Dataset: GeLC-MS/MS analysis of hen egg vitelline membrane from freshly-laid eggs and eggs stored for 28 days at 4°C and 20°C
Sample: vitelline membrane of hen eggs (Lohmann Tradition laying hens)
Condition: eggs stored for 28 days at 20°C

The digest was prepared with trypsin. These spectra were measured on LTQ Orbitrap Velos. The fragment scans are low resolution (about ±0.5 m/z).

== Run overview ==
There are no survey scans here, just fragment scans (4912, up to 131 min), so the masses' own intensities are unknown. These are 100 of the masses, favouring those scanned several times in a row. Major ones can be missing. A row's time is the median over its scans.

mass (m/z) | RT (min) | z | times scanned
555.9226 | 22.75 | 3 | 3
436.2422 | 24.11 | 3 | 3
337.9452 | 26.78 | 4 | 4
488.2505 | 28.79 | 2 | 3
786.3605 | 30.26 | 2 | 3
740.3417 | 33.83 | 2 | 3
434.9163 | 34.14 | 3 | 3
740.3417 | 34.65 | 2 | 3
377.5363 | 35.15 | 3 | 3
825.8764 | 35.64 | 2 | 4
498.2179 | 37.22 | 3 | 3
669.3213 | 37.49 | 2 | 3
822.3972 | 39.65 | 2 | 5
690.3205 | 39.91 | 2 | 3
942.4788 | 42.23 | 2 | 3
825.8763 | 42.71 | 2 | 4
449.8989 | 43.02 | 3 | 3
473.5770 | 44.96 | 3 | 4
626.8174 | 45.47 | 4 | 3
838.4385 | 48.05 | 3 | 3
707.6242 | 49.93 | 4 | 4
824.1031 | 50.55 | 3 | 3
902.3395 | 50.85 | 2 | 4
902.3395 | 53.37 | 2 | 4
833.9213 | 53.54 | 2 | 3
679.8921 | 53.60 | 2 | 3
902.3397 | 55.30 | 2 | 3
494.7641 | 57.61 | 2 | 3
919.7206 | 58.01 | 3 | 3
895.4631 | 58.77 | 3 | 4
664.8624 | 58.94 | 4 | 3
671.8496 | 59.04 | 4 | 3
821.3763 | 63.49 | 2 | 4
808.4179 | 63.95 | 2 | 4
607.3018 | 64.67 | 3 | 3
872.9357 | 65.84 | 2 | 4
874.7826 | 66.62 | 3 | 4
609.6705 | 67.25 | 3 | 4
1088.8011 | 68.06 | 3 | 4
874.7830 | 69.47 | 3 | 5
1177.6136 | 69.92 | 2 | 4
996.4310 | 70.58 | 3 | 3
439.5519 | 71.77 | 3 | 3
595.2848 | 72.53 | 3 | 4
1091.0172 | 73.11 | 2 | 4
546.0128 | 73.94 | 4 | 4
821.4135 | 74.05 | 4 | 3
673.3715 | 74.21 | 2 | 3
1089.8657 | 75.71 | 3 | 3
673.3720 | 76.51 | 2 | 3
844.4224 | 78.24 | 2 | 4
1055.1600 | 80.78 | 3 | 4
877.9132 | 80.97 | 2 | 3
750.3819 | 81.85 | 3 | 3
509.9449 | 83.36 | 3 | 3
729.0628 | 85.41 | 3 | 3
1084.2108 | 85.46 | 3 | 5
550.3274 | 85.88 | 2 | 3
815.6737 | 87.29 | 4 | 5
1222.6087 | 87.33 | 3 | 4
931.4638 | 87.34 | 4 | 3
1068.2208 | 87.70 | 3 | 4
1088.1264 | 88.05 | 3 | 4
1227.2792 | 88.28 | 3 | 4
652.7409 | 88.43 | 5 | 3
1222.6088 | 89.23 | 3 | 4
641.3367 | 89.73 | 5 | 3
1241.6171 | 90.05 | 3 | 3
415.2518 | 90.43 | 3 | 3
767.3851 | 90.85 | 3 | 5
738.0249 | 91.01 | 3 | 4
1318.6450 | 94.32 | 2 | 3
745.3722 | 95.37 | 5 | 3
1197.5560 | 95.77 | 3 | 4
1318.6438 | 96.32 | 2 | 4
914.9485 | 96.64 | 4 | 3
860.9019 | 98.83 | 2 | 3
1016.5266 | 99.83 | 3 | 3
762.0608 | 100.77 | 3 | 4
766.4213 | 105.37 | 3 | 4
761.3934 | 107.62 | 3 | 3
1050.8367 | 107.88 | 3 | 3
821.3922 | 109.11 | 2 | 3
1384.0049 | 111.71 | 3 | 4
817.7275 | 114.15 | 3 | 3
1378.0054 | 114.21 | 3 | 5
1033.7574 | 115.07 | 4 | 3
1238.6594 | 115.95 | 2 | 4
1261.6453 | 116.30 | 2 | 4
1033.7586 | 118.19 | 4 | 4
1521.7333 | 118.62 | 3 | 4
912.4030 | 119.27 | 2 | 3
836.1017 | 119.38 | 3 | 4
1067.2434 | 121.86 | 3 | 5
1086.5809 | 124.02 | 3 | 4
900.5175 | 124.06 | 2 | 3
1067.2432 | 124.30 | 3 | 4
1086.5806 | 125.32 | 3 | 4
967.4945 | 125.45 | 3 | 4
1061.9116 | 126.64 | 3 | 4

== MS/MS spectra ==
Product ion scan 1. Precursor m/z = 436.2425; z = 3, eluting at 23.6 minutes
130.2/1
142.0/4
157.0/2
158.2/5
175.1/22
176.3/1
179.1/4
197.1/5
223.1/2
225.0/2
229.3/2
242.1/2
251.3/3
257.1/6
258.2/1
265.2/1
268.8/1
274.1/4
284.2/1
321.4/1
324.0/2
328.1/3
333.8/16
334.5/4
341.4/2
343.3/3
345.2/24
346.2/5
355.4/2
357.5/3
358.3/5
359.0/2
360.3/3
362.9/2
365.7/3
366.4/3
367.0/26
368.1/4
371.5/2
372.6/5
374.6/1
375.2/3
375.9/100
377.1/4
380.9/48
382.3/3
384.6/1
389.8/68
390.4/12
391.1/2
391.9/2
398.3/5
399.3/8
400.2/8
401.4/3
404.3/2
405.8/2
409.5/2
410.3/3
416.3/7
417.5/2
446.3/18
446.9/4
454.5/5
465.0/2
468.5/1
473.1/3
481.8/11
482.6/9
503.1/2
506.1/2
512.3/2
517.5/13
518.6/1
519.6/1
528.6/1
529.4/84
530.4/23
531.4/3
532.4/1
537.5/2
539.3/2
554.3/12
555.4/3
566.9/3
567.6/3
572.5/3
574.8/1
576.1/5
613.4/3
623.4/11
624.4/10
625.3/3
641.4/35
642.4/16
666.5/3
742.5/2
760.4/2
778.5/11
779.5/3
Top candidate: RWGPGSHLAAVR (0.99)
Protein: Ovocleidin-17 (Q9PRS8)
Identified fragments: y1-NH3 158.2; y1 175.1; y6 2+ 333.8; b2 343.3; y3 345.2; b7-H2O 2+ 380.9; b7 2+ 389.8; y4-H2O 398.3; y4-NH3 399.3; y4 416.3; y4 isotope 417.5; b8 2+ 446.3; b9 2+ 481.8; y5-NH3 512.3; b10 2+ 517.5; y5 529.4; y5 isotope 530.4; b5 554.3; b5 isotope 555.4; b6-H2O 623.4; b6 641.4; b6 isotope 642.4; y6 666.5; b7-H2O 760.4; b7 778.5; b7 isotope 779.5

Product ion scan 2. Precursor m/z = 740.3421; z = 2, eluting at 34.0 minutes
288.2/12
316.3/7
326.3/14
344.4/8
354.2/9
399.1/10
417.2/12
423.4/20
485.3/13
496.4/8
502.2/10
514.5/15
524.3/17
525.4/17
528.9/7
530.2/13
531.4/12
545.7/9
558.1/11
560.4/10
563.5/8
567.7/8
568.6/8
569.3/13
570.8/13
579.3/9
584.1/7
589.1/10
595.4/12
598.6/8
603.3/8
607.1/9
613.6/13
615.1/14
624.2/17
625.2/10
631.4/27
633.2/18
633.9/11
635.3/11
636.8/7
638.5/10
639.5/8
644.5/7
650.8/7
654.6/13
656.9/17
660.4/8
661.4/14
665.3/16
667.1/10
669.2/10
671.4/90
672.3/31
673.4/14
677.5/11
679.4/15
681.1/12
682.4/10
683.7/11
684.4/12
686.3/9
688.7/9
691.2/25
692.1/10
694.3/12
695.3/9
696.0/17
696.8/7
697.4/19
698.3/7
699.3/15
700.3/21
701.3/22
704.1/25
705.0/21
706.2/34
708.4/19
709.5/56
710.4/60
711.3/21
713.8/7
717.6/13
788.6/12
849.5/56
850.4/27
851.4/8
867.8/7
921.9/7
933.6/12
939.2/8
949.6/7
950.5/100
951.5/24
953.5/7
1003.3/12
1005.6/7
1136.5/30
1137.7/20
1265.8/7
Top candidate: LTEWTNPNTM[+15.9949]EK (0.98)
Protein: Ovalbumin-related protein X (SERPINB14C) (OVALX, A0A8V0YAS0)
Identified fragments: a3 316.3; b3-H2O 326.3; y3 423.4; y4 524.3; a5 603.3; b5 631.4; y5 638.5; y7 849.5; y7 isotope 850.4; y8 950.5; y8 isotope 951.5; y9 1136.5

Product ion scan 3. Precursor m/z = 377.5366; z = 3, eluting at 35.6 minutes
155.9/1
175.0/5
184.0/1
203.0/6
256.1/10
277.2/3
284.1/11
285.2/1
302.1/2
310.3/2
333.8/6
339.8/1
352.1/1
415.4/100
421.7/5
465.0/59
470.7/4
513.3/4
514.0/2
Top candidate: DSVYILH[+57.0215]AR (0.70); alternatively none of these (0.30)
Protein: Zona pellucida glycoprotein 1 (ZP1, A0A8V0Z7G6), if the peptide is right
Identified fragments: b2 203.0; b3-H2O 284.1; b3 302.1; y7 3+ 310.3; y5 2+ 333.8; y6 2+ 415.4; y7 2+ 465.0

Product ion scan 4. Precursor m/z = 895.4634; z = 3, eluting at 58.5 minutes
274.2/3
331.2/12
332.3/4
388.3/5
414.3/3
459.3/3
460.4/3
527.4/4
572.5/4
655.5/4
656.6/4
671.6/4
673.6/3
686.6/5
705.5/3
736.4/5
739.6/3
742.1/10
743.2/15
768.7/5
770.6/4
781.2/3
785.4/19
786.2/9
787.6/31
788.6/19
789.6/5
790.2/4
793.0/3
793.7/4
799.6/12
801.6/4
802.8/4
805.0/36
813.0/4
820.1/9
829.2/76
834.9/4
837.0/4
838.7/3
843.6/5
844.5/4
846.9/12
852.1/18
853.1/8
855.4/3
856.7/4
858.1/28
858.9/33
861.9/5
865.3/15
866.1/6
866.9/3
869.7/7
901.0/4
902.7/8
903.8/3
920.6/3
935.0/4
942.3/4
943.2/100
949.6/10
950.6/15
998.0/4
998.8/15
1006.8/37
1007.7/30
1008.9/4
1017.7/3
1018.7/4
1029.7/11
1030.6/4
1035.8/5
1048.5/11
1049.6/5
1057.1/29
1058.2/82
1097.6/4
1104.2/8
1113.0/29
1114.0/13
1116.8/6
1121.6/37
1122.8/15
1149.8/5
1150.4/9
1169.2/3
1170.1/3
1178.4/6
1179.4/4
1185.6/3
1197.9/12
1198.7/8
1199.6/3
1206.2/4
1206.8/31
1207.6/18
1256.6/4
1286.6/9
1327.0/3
Top candidate: IC[+57.0215]GLQTKVESPQGLRDDTALNNVR (0.98)
Protein: Vitelline membrane outer layer protein 1 (VMO1, P41366)
Identified fragments: b3 331.2; y3 388.3; y13 2+ 736.4; y7 787.6; y7 isotope 788.6; y23 3+ 858.1; b17 2+ 949.6; y18 2+ 1006.8; b9 1029.7; b9 isotope 1030.6; y19 2+ 1057.1; y11 or y23 2+ 1286.6

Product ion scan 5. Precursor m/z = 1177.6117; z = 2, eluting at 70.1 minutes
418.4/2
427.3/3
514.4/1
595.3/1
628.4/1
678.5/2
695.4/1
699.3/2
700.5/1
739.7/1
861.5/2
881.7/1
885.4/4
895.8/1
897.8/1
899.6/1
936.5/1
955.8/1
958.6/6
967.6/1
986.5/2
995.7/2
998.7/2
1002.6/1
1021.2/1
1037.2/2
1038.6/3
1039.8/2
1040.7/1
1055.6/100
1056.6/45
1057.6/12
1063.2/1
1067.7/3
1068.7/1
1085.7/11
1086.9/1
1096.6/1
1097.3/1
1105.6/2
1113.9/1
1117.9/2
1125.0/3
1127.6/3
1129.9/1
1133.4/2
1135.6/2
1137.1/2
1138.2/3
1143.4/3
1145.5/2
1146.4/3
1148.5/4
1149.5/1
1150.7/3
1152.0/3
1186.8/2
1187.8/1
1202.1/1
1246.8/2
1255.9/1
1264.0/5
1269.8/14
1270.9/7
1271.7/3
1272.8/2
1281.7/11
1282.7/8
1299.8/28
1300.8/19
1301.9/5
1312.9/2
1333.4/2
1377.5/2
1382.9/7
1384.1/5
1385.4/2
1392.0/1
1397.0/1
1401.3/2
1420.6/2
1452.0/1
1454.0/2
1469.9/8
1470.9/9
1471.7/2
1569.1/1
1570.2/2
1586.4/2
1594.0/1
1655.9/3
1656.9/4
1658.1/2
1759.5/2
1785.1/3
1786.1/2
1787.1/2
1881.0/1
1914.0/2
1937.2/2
Top candidate: KGSPAEESVSLTLPPNTVEGSVR (0.99)
Protein: Alpha-2-macroglobulin like 1 (A2ML1, A0A8V0ZQ48)
Identified fragments: b7 699.3; b7 isotope 700.5; b9 885.4; y9 958.6; y10-NH3 1038.6; y10-NH3 isotope 1039.8; y10 1055.6; y10 isotope 1056.6; b11-H2O 1067.7; b11 1085.7; y11-H2O 1150.7; b12 1186.8; b12 isotope 1187.8; y12 1269.8; y12 isotope 1270.9; b13-H2O 1281.7; b13 1299.8; b13 isotope 1300.8; y13 1382.9; y13 isotope 1384.1; y14 1469.9; y14 isotope 1470.9; y16 1655.9; y17 1785.1; y17 isotope 1786.1

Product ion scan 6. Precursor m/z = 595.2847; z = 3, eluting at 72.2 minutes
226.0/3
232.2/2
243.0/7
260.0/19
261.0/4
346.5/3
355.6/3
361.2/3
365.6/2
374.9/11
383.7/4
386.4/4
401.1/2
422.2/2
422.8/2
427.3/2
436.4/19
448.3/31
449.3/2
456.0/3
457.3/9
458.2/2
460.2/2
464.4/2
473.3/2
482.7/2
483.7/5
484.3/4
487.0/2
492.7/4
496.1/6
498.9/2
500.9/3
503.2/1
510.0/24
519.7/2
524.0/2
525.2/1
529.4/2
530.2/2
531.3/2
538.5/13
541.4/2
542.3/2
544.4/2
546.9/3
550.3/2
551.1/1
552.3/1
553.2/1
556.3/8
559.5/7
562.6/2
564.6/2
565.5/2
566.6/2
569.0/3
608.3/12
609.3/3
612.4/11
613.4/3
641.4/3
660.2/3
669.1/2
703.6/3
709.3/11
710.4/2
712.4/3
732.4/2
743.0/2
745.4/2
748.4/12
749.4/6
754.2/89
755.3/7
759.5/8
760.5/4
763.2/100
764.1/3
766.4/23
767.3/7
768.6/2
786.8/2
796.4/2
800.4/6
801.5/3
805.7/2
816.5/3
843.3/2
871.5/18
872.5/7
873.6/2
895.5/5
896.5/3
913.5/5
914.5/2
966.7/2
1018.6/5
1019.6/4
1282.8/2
Top candidate: VC[+57.0215]PKPFAAFGTC[+57.0215]SWR (0.99)
Protein: Gallinacin-11 (GAL11, Q6IV20)
Identified fragments: a2 232.2; b2 260.0; y2 361.2; y6 2+ 383.7; b8 2+ 436.4; y3 448.3; y3 isotope 449.3; y7 2+ or a4 457.3; y8 2+ 492.7; b9 2+ 510.0; b10 2+ 538.5; y14-H2O 3+ 556.3; y4 608.3; y4 isotope 609.3; y5 709.3; y5 isotope 710.4; y6-H2O 748.4; y13-H2O 2+ or y13-NH3 2+ 754.2; y13 2+ 763.2; y6 766.4; y6 isotope 767.3; b7 800.4; b7 isotope 801.5; b8 871.5; b8 isotope 872.5; y7 913.5; y7 isotope 914.5; b9 1018.6

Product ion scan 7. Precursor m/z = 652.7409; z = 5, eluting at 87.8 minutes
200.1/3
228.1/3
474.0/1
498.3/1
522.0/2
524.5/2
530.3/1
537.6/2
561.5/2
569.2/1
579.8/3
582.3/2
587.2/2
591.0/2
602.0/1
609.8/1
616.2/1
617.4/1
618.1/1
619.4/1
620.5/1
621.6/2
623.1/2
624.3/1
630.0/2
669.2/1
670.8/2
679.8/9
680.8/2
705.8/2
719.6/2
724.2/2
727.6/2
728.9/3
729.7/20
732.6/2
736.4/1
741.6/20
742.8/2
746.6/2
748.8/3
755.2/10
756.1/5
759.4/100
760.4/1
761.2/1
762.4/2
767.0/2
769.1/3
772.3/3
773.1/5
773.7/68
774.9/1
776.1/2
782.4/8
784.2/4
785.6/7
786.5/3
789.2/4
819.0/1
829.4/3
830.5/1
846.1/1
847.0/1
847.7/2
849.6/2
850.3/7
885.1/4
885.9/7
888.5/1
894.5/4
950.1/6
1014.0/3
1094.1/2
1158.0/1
Top candidate: [+57.0215]-AVAGSHPVAVQC[+57.0215]QEAQLVVTVHRDLFGTGR (0.35); alternatively AVAGSH[+57.0215]PVAVQC[+57.0215]QEAQLVVTVHRDLFGTGR (0.25); alternatively none of these (0.40)
Protein: Zona pellucida sperm-binding protein 3 (ZP3, P79762), if the peptide is right
Identified fragments, assuming the first: a2 200.1; b2 228.1; y12 2+ 679.8; y13 2+ 728.9; y19 3+ 729.7; b14 2+ 746.6; b8-NH3 759.4; b8-NH3 isotope 760.4; b15-NH3 2+ 773.7; y14 2+ 785.6; b9-H2O 829.4; b9-H2O isotope 830.5; y15 2+ 849.6; y16 2+ 885.1

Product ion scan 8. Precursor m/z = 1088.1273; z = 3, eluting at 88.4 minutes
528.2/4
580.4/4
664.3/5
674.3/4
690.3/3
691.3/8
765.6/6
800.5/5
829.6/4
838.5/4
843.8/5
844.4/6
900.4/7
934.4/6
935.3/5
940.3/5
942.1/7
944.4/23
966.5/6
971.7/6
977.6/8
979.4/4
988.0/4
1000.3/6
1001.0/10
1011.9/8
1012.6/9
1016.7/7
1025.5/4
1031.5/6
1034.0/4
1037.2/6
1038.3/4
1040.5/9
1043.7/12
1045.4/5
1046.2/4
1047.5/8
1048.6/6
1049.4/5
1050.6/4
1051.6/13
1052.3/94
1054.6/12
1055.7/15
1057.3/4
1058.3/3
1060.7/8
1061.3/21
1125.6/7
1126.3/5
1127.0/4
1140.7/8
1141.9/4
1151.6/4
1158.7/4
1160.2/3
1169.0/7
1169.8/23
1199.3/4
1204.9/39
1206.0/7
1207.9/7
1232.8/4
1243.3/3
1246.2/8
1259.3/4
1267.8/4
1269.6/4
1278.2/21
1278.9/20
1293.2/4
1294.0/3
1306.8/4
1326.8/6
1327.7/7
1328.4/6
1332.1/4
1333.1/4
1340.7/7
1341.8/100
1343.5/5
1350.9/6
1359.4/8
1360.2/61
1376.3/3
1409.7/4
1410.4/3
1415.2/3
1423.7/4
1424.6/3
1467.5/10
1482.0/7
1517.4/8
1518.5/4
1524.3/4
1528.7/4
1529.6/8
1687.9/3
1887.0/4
Top candidate: QSNSQYM[+15.9949]ASSYLSLSASDWSSHETYTC[+57.0215]R (0.99)
Protein: Ig lambda chain C region (P20763)
Identified fragments: b5-NH3 528.2; b6-H2O 690.3; b6-NH3 691.3; y14 2+ 843.8; y15 2+ 900.4; y7 966.5; y19 2+ 1125.6; y20 2+ 1169.0; y21 2+ 1204.9; y22 2+ 1278.2; y23 2+ or b12-NH3 1359.4; y25 2+ 1467.5; y26 2+ 1524.3; y12 1528.7

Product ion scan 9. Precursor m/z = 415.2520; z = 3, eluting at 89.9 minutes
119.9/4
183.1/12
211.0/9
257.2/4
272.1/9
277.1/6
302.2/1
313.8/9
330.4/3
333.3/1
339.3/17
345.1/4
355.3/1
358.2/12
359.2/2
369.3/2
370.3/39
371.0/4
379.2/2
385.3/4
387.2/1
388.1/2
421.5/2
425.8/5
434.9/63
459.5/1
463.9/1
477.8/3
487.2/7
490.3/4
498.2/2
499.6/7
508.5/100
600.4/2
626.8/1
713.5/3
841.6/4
Top candidate: EVFELLKIPR (0.99)
Protein: Uromodulin (UMOD, A0A8V0ZX78)
Identified fragments: immonium F 119.9; b2-H2O 211.0; y4 2+ 257.2; y2 272.1; y5 2+ 313.8; y8 3+ 339.3; b3-H2O 358.2; b3-H2O isotope 359.2; y6 2+ 370.3; y3 385.3; y7-H2O 2+ 425.8; y7 2+ 434.9; b8-H2O 2+ 477.8; y8-H2O 2+ 499.6; y8 2+ 508.5; b5-H2O 600.4; b6-H2O 713.5; b7-H2O 841.6

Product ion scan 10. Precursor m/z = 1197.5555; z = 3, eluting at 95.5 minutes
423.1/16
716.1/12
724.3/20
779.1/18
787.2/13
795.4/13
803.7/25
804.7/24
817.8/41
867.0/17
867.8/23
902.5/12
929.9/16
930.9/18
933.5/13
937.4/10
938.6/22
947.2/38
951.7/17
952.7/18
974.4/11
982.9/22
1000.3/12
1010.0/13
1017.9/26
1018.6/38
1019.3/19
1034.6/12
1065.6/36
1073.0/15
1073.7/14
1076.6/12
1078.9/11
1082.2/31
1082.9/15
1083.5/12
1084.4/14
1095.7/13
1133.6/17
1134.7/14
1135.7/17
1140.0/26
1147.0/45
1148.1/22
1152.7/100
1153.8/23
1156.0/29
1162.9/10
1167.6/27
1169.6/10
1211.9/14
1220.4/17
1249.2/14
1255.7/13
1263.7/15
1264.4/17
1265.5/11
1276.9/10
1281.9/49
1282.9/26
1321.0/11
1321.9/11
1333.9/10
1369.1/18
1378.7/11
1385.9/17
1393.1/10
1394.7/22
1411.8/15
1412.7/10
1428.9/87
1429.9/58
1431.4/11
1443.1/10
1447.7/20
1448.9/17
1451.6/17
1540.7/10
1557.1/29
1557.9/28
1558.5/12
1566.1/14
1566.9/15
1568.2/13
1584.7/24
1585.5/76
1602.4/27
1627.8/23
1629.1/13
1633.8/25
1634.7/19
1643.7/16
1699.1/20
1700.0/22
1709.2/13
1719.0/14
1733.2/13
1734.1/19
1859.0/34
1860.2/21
Top candidate: HGLDNYRGYSLGNWVC[+57.0215]AAKFESNFNTQATNR (0.99)
Protein: Lysozyme C (LYZ, P00698)
Identified fragments: y13 2+ 779.1; b14 2+ 817.8; b15 2+ 867.0; b16 2+ 947.2; y8 951.7; b17 2+ 982.9; y26 3+ 1019.3; y9 1065.6; y18 2+ 1073.0; b9 1076.6; b19 2+ 1082.2; y10-NH3 or a10 1135.7; b20-H2O 2+ 1147.0; y10 1152.7; y10 isotope 1153.8; b20 2+ 1156.0; b21 2+ 1220.4; b22 2+ or y11-H2O 1263.7; b11 1276.9; y11 1281.9; y11 isotope 1282.9; b23 2+ 1321.0; b12 1333.9; y12-NH3 1411.8; y12-NH3 isotope 1412.7; y12 1428.9; y12 isotope 1429.9; b13 1447.7; b25 2+ 1451.6; y13 or b27-H2O 2+ 1557.1; b27 2+ 1566.1; y14 1627.8; y29 2+ or y15 1699.1; b30 2+ 1709.2; b15 1733.2; y16 1859.0; y16 isotope 1860.2

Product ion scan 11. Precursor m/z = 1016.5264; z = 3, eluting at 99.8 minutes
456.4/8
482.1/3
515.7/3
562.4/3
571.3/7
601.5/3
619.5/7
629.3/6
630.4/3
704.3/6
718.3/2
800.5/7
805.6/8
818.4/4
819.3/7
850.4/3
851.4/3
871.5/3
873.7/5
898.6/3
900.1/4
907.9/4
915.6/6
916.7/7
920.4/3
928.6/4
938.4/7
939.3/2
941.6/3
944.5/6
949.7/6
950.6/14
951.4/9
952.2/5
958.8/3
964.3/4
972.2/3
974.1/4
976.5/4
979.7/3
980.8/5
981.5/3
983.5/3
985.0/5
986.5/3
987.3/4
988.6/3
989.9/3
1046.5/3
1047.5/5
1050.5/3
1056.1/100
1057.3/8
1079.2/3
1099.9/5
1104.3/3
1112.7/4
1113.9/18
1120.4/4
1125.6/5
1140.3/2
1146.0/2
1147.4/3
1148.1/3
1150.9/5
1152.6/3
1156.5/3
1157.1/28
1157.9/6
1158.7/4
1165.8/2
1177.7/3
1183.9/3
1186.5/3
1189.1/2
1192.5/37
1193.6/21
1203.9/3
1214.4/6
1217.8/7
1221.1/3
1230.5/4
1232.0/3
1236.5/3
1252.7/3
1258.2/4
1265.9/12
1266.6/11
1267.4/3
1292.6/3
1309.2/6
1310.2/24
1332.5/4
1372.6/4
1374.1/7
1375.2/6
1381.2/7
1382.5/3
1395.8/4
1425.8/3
Top candidate: EATESFASDPITYRPVAIALDTKGPEIR (0.99)
Protein: Pyruvate kinase (PKLR, A0A8V0ZG96)
Identified fragments: y5 571.3; y7 800.5; y8 915.6; b9 938.4; b9 isotope 939.3; y17 2+ 950.6; y21 2+ 1157.1; y22 2+ 1192.5; y23 2+ 1265.9

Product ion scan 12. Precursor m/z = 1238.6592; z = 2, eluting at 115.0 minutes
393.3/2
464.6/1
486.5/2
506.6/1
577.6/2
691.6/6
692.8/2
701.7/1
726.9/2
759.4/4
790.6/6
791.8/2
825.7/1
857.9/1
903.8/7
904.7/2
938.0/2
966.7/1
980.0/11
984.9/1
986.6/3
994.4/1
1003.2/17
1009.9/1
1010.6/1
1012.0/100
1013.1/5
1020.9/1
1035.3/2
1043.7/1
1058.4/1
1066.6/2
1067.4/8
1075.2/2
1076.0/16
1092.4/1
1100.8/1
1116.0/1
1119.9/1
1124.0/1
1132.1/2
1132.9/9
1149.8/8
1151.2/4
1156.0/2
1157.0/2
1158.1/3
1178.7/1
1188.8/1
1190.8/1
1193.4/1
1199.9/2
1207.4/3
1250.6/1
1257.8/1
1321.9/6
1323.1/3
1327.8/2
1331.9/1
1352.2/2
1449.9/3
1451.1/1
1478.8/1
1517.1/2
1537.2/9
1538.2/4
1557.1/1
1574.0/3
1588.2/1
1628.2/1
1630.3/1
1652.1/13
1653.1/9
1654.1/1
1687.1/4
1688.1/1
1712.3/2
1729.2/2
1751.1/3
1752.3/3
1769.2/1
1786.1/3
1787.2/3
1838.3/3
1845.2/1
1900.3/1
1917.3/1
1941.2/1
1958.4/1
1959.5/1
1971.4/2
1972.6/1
Top candidate: NVLQPSSVDSQTAM[+15.9949]VLVNAIVFK (0.99)
Protein: Ovalbumin (SERPINB14, P01012)
Identified fragments: y3 393.3; y5 577.6; y6 691.6; y6 isotope 692.8; y7 790.6; y7 isotope 791.8; y8 903.8; y8 isotope 904.7; y19 2+ 1012.0; y20 2+ 1076.0; y10 1149.8; y12 1321.9; b13 1327.8; y13 1449.9; y14 1537.2; y14 isotope 1538.2; b15 1574.0; y15 1652.1; y15 isotope 1653.1; b16 1687.1; b16 isotope 1688.1; y16 1751.1; y16 isotope 1752.3; b17 1786.1; b17 isotope 1787.2

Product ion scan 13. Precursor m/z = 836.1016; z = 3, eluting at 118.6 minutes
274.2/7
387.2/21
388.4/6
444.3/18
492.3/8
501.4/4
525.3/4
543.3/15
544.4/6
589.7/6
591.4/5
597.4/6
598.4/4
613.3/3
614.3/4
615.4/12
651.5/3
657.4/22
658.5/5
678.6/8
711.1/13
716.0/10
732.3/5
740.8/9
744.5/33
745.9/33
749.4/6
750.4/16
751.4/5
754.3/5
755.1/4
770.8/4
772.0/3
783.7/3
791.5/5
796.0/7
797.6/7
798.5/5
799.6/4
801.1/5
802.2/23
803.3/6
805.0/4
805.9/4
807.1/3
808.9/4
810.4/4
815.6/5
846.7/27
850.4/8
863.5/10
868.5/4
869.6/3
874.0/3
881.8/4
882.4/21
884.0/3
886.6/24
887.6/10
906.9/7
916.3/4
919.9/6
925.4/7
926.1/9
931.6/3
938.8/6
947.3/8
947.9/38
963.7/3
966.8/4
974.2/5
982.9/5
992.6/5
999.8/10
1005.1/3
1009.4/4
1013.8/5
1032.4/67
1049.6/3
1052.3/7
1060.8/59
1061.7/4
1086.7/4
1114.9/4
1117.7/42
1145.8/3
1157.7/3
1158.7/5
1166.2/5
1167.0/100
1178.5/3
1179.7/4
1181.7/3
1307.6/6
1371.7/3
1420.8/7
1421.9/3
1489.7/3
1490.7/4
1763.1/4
Top candidate: M[+15.9949]MISTAVIEDAELSLAASNVGLVR (0.65); alternatively MM[+15.9949]ISTAVIEDAELSLAASNVGLVR (0.30)
Protein: OvoglobulinG2 type AA (G2, I0J172)
Identified fragments, assuming the first: y2 274.2; y3 387.2; y3 isotope 388.4; y4 444.3; y5-H2O 525.3; y5 543.3; y5 isotope 544.4; y6 657.4; y6 isotope 658.5; b13 2+ 711.1; b7-H2O 732.3; y7 744.5; b7 750.4; b7 isotope 751.4; y8-H2O 797.6; b15-H2O 2+ 802.2; y8 815.6; b16 2+ 846.7; b8 863.5; y9-H2O 868.5; b17 2+ 882.4; y9 886.6; y9 isotope 887.6; b9 992.6; y10 999.8; b20 2+ 1032.4; b21 2+ 1060.8; y11 1086.7; b23 2+ 1167.0; b11 1178.5; y12-H2O 1181.7; b12 1307.6; b13 1420.8; b13 isotope 1421.9; b14-H2O 1489.7; b14-H2O isotope 1490.7

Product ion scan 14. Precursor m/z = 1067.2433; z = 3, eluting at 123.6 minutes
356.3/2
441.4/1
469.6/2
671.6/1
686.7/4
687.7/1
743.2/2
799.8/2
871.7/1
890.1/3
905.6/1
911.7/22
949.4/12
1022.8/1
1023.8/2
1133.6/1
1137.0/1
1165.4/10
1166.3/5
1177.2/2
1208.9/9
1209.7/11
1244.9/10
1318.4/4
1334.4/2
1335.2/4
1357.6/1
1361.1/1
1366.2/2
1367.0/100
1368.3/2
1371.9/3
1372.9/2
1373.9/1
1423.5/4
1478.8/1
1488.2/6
Top candidate: ILELPYASGDLSMLVLLPDEVSGLERIEK (0.60); alternatively none of these (0.40)
Protein: Ovalbumin-related protein Y (SERPINB14B, P01014), if the peptide is right
Identified fragments: b3 356.3; y12 2+ 686.7; y13 2+ 743.2; y25 2+ 1366.2; y12 1371.9; y12 isotope 1372.9

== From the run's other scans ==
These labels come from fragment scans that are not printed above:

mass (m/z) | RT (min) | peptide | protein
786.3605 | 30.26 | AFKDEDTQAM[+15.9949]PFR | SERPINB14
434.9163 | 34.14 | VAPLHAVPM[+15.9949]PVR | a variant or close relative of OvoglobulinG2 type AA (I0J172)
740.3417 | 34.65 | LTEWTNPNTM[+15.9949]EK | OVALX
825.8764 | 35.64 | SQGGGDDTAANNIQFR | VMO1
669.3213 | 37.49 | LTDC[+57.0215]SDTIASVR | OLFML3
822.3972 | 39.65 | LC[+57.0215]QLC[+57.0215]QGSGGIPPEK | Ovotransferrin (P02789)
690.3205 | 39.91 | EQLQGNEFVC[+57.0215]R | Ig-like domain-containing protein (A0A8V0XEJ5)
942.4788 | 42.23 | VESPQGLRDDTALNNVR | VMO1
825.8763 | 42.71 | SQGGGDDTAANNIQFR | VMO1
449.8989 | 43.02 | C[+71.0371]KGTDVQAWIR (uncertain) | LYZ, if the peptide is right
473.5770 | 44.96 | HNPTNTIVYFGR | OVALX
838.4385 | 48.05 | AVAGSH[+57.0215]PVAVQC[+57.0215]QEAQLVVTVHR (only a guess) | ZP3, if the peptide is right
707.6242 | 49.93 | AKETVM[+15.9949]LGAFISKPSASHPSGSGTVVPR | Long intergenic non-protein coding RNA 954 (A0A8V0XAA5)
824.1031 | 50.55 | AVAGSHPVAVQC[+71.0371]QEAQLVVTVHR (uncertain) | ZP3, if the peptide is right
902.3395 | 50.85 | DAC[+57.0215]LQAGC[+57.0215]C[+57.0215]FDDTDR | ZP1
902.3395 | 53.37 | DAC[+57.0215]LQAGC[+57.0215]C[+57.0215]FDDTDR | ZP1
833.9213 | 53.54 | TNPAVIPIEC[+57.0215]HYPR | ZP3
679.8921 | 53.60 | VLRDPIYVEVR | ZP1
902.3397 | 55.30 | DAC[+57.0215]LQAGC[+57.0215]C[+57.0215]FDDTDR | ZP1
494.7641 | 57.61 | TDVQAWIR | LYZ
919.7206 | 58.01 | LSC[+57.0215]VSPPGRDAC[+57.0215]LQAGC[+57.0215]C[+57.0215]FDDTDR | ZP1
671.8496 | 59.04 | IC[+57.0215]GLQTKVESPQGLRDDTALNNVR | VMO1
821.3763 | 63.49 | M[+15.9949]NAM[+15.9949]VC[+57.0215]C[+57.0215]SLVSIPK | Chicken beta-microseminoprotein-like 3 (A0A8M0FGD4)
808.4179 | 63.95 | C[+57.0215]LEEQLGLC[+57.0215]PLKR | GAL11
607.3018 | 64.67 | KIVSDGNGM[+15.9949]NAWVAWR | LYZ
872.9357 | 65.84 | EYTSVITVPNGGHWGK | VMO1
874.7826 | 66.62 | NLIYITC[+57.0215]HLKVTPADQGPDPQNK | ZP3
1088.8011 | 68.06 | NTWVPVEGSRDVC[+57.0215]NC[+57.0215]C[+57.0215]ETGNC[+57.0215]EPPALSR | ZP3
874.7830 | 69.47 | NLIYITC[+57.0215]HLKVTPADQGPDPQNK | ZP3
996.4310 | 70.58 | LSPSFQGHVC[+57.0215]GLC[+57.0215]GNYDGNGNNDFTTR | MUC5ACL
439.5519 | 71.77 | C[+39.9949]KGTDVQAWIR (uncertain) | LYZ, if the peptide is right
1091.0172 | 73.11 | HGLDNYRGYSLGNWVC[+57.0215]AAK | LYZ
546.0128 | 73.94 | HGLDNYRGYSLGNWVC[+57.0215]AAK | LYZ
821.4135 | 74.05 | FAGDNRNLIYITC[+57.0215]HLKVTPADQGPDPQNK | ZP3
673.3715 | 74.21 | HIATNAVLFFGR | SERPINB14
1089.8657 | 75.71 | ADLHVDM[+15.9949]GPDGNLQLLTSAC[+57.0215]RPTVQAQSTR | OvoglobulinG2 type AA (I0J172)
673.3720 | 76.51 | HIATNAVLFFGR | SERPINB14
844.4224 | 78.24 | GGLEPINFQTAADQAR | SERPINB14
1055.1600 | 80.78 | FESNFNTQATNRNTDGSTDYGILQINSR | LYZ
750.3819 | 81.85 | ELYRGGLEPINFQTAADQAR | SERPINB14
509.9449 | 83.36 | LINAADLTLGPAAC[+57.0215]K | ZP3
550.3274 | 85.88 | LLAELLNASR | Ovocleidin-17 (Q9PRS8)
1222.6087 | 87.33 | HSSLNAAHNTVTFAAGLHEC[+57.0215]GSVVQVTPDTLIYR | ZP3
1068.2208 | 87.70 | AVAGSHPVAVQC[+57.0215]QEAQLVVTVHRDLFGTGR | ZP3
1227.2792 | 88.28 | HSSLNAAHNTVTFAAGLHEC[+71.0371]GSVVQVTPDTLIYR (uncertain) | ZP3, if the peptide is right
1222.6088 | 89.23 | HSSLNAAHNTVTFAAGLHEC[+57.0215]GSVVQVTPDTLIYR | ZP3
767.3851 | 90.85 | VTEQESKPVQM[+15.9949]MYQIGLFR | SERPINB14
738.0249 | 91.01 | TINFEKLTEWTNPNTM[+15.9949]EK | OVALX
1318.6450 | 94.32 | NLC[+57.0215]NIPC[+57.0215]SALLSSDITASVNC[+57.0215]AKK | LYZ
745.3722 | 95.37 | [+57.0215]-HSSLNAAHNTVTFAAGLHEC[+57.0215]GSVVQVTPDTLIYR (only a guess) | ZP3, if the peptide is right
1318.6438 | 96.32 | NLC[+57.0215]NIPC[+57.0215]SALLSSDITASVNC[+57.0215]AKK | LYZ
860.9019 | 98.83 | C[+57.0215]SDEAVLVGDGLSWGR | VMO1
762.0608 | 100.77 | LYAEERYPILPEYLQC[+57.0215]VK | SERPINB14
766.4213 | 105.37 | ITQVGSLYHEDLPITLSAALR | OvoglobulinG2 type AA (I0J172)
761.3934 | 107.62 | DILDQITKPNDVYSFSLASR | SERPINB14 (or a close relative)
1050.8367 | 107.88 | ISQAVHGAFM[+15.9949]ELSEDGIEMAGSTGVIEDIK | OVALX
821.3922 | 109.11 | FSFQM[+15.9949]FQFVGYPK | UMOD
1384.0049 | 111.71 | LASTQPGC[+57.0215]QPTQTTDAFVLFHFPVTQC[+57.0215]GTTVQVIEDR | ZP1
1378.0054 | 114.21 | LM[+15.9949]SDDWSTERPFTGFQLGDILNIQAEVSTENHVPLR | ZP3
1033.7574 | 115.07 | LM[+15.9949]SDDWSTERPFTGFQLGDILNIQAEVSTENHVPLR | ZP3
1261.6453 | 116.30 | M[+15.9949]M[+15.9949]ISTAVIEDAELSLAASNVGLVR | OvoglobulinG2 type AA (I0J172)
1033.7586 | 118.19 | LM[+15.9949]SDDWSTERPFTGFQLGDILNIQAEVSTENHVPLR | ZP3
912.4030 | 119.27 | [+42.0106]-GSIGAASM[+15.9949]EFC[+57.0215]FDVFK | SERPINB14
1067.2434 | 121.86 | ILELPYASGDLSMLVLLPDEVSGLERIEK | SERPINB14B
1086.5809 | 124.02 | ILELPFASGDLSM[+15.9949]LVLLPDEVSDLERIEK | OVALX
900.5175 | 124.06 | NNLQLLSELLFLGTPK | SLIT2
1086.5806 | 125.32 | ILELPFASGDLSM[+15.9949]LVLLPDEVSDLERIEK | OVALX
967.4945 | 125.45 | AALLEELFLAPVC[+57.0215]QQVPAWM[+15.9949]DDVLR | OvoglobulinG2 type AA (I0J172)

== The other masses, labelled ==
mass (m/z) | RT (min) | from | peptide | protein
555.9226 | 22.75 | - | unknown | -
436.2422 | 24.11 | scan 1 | RWGPGSHLAAVR | Ovocleidin-17 (Q9PRS8)
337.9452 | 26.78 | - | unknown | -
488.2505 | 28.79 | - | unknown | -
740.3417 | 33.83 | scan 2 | LTEWTNPNTM[+15.9949]EK | OVALX
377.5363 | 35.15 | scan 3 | DSVYILH[+57.0215]AR (uncertain) | ZP1, if the peptide is right
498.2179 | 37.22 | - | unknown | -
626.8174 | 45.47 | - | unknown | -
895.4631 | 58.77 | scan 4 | IC[+57.0215]GLQTKVESPQGLRDDTALNNVR | VMO1
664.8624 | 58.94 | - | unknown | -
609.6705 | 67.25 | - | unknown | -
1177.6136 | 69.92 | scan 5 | KGSPAEESVSLTLPPNTVEGSVR | A2ML1
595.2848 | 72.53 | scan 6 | VC[+57.0215]PKPFAAFGTC[+57.0215]SWR | GAL11
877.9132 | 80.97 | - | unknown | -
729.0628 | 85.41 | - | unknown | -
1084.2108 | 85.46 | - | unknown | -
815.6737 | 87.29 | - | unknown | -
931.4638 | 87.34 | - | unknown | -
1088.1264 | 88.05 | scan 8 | QSNSQYM[+15.9949]ASSYLSLSASDWSSHETYTC[+57.0215]R | Ig lambda chain C region (P20763)
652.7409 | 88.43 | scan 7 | [+57.0215]-AVAGSHPVAVQC[+57.0215]QEAQLVVTVHRDLFGTGR (only a guess) | ZP3, if the peptide is right
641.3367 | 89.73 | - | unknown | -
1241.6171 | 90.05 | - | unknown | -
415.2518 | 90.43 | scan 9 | EVFELLKIPR | UMOD
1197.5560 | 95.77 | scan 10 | HGLDNYRGYSLGNWVC[+57.0215]AAKFESNFNTQATNR | LYZ
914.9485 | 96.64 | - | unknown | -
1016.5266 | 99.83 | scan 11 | EATESFASDPITYRPVAIALDTKGPEIR | PKLR
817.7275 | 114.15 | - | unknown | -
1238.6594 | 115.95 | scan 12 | NVLQPSSVDSQTAM[+15.9949]VLVNAIVFK | SERPINB14
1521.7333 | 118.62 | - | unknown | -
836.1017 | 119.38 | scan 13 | M[+15.9949]MISTAVIEDAELSLAASNVGLVR (site uncertain) | OvoglobulinG2 type AA (I0J172)
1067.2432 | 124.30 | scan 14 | ILELPYASGDLSMLVLLPDEVSGLERIEK (uncertain) | SERPINB14B, if the peptide is right
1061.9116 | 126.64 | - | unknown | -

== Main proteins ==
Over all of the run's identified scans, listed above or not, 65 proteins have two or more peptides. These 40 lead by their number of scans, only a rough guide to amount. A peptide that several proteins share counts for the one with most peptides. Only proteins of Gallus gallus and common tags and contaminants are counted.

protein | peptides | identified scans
Lysozyme C (LYZ, P00698) | 41 | 620
Zona pellucida sperm-binding protein 3 (ZP3, P79762) | 35 | 437
Zona pellucida glycoprotein 1 (ZP1, A0A8V0Z7G6) | 22 | 264
Ovalbumin (SERPINB14, P01012) | 30 | 139
Vitelline membrane outer layer protein 1 (VMO1, P41366) | 23 | 114
VWFD domain-containing protein (MUC5ACL, A0A8V0ZNE4) | 42 | 94
Ovalbumin-related protein X (SERPINB14C) (OVALX, A0A8V0YAS0) | 23 | 93
OvoglobulinG2 type AA (G2, I0J172) | 17 | 75
Mucin-5B (MUC5B, Q98UI9) | 38 | 72
Vitellogenin-2 (VTG2, P02845) | 36 | 60
Alpha-2-macroglobulin like 1 (A2ML1, A0A8V0ZQ48) | 29 | 57
Slit homolog 2 protein (SLIT2, A0A8V0Y6V4) | 34 | 56
Ovotransferrin (P02789) | 32 | 54
Uromodulin (UMOD, A0A8V0ZX78) | 12 | 51
WAP four-disulfide core domain 2 (WFDC2, A0A8V0YTD7) | 15 | 35
Ovocleidin-17 (Q9PRS8) | 10 | 32
Actin, cytoplasmic 2 (ACTG1, Q5ZMQ2) | 11 | 28
Clusterin (CLU, A0A8V0Y0J2) | 16 | 27
Gallinacin-11 (GAL11, Q6IV20) | 10 | 26
HEP21 secreted LY6/PLAUR domain containing, MHCB region (HEP21, E6N1V2) | 8 | 25
Metalloproteinase inhibitor 3 (TIMP3, P26652) | 14 | 24
Ovalbumin-related protein Y (SERPINB14B, P01014) | 8 | 22
Vitellogenin-1 (VTG1, P87498) | 17 | 21
Olfactomedin-like protein 3 (OLFML3, Q25C36) | 12 | 19
Mucin-6 (MUC6, F1NBL0) | 14 | 18
Long intergenic non-protein coding RNA 954 (LINC00954, A0A8V0XAA5) | 12 | 18
Apolipoprotein B (APOB, A0A8V0XV56) | 16 | 17
Chicken beta-microseminoprotein-like 3 (A0A8M0FGD4) | 6 | 17
Sodium/potassium-transporting ATPase subunit alpha (ATP1A1, A0A8V1A740) | 9 | 16
Polymeric immunoglobulin receptor (PIGR, A0A8V1ACV0) | 8 | 16
Ig-like domain-containing protein (A0A8V0XLK0) | 11 | 14
Serine protease 1 (PRSS1, P00760, Bos taurus), a common contaminant | 4 | 14
Ig lambda chain C region (P20763) | 3 | 14
Avidin (AVD, P02701) | 6 | 13
Ig mu chain C region (P01875) | 6 | 12
Keratin, type II cytoskeletal 1 (KRT1, P04264, Homo sapiens), a common contaminant | 8 | 9
Ig-like domain-containing protein (A0A8V0XEJ5) | 5 | 9
Mucin-5AC (A0A8V1A049) | 7 | 8
Retinoic acid receptor responder protein 2 (A0A0K0PUH6) | 7 | 8
Ovocalyxin-32 (Q90YI1) | 3 | 8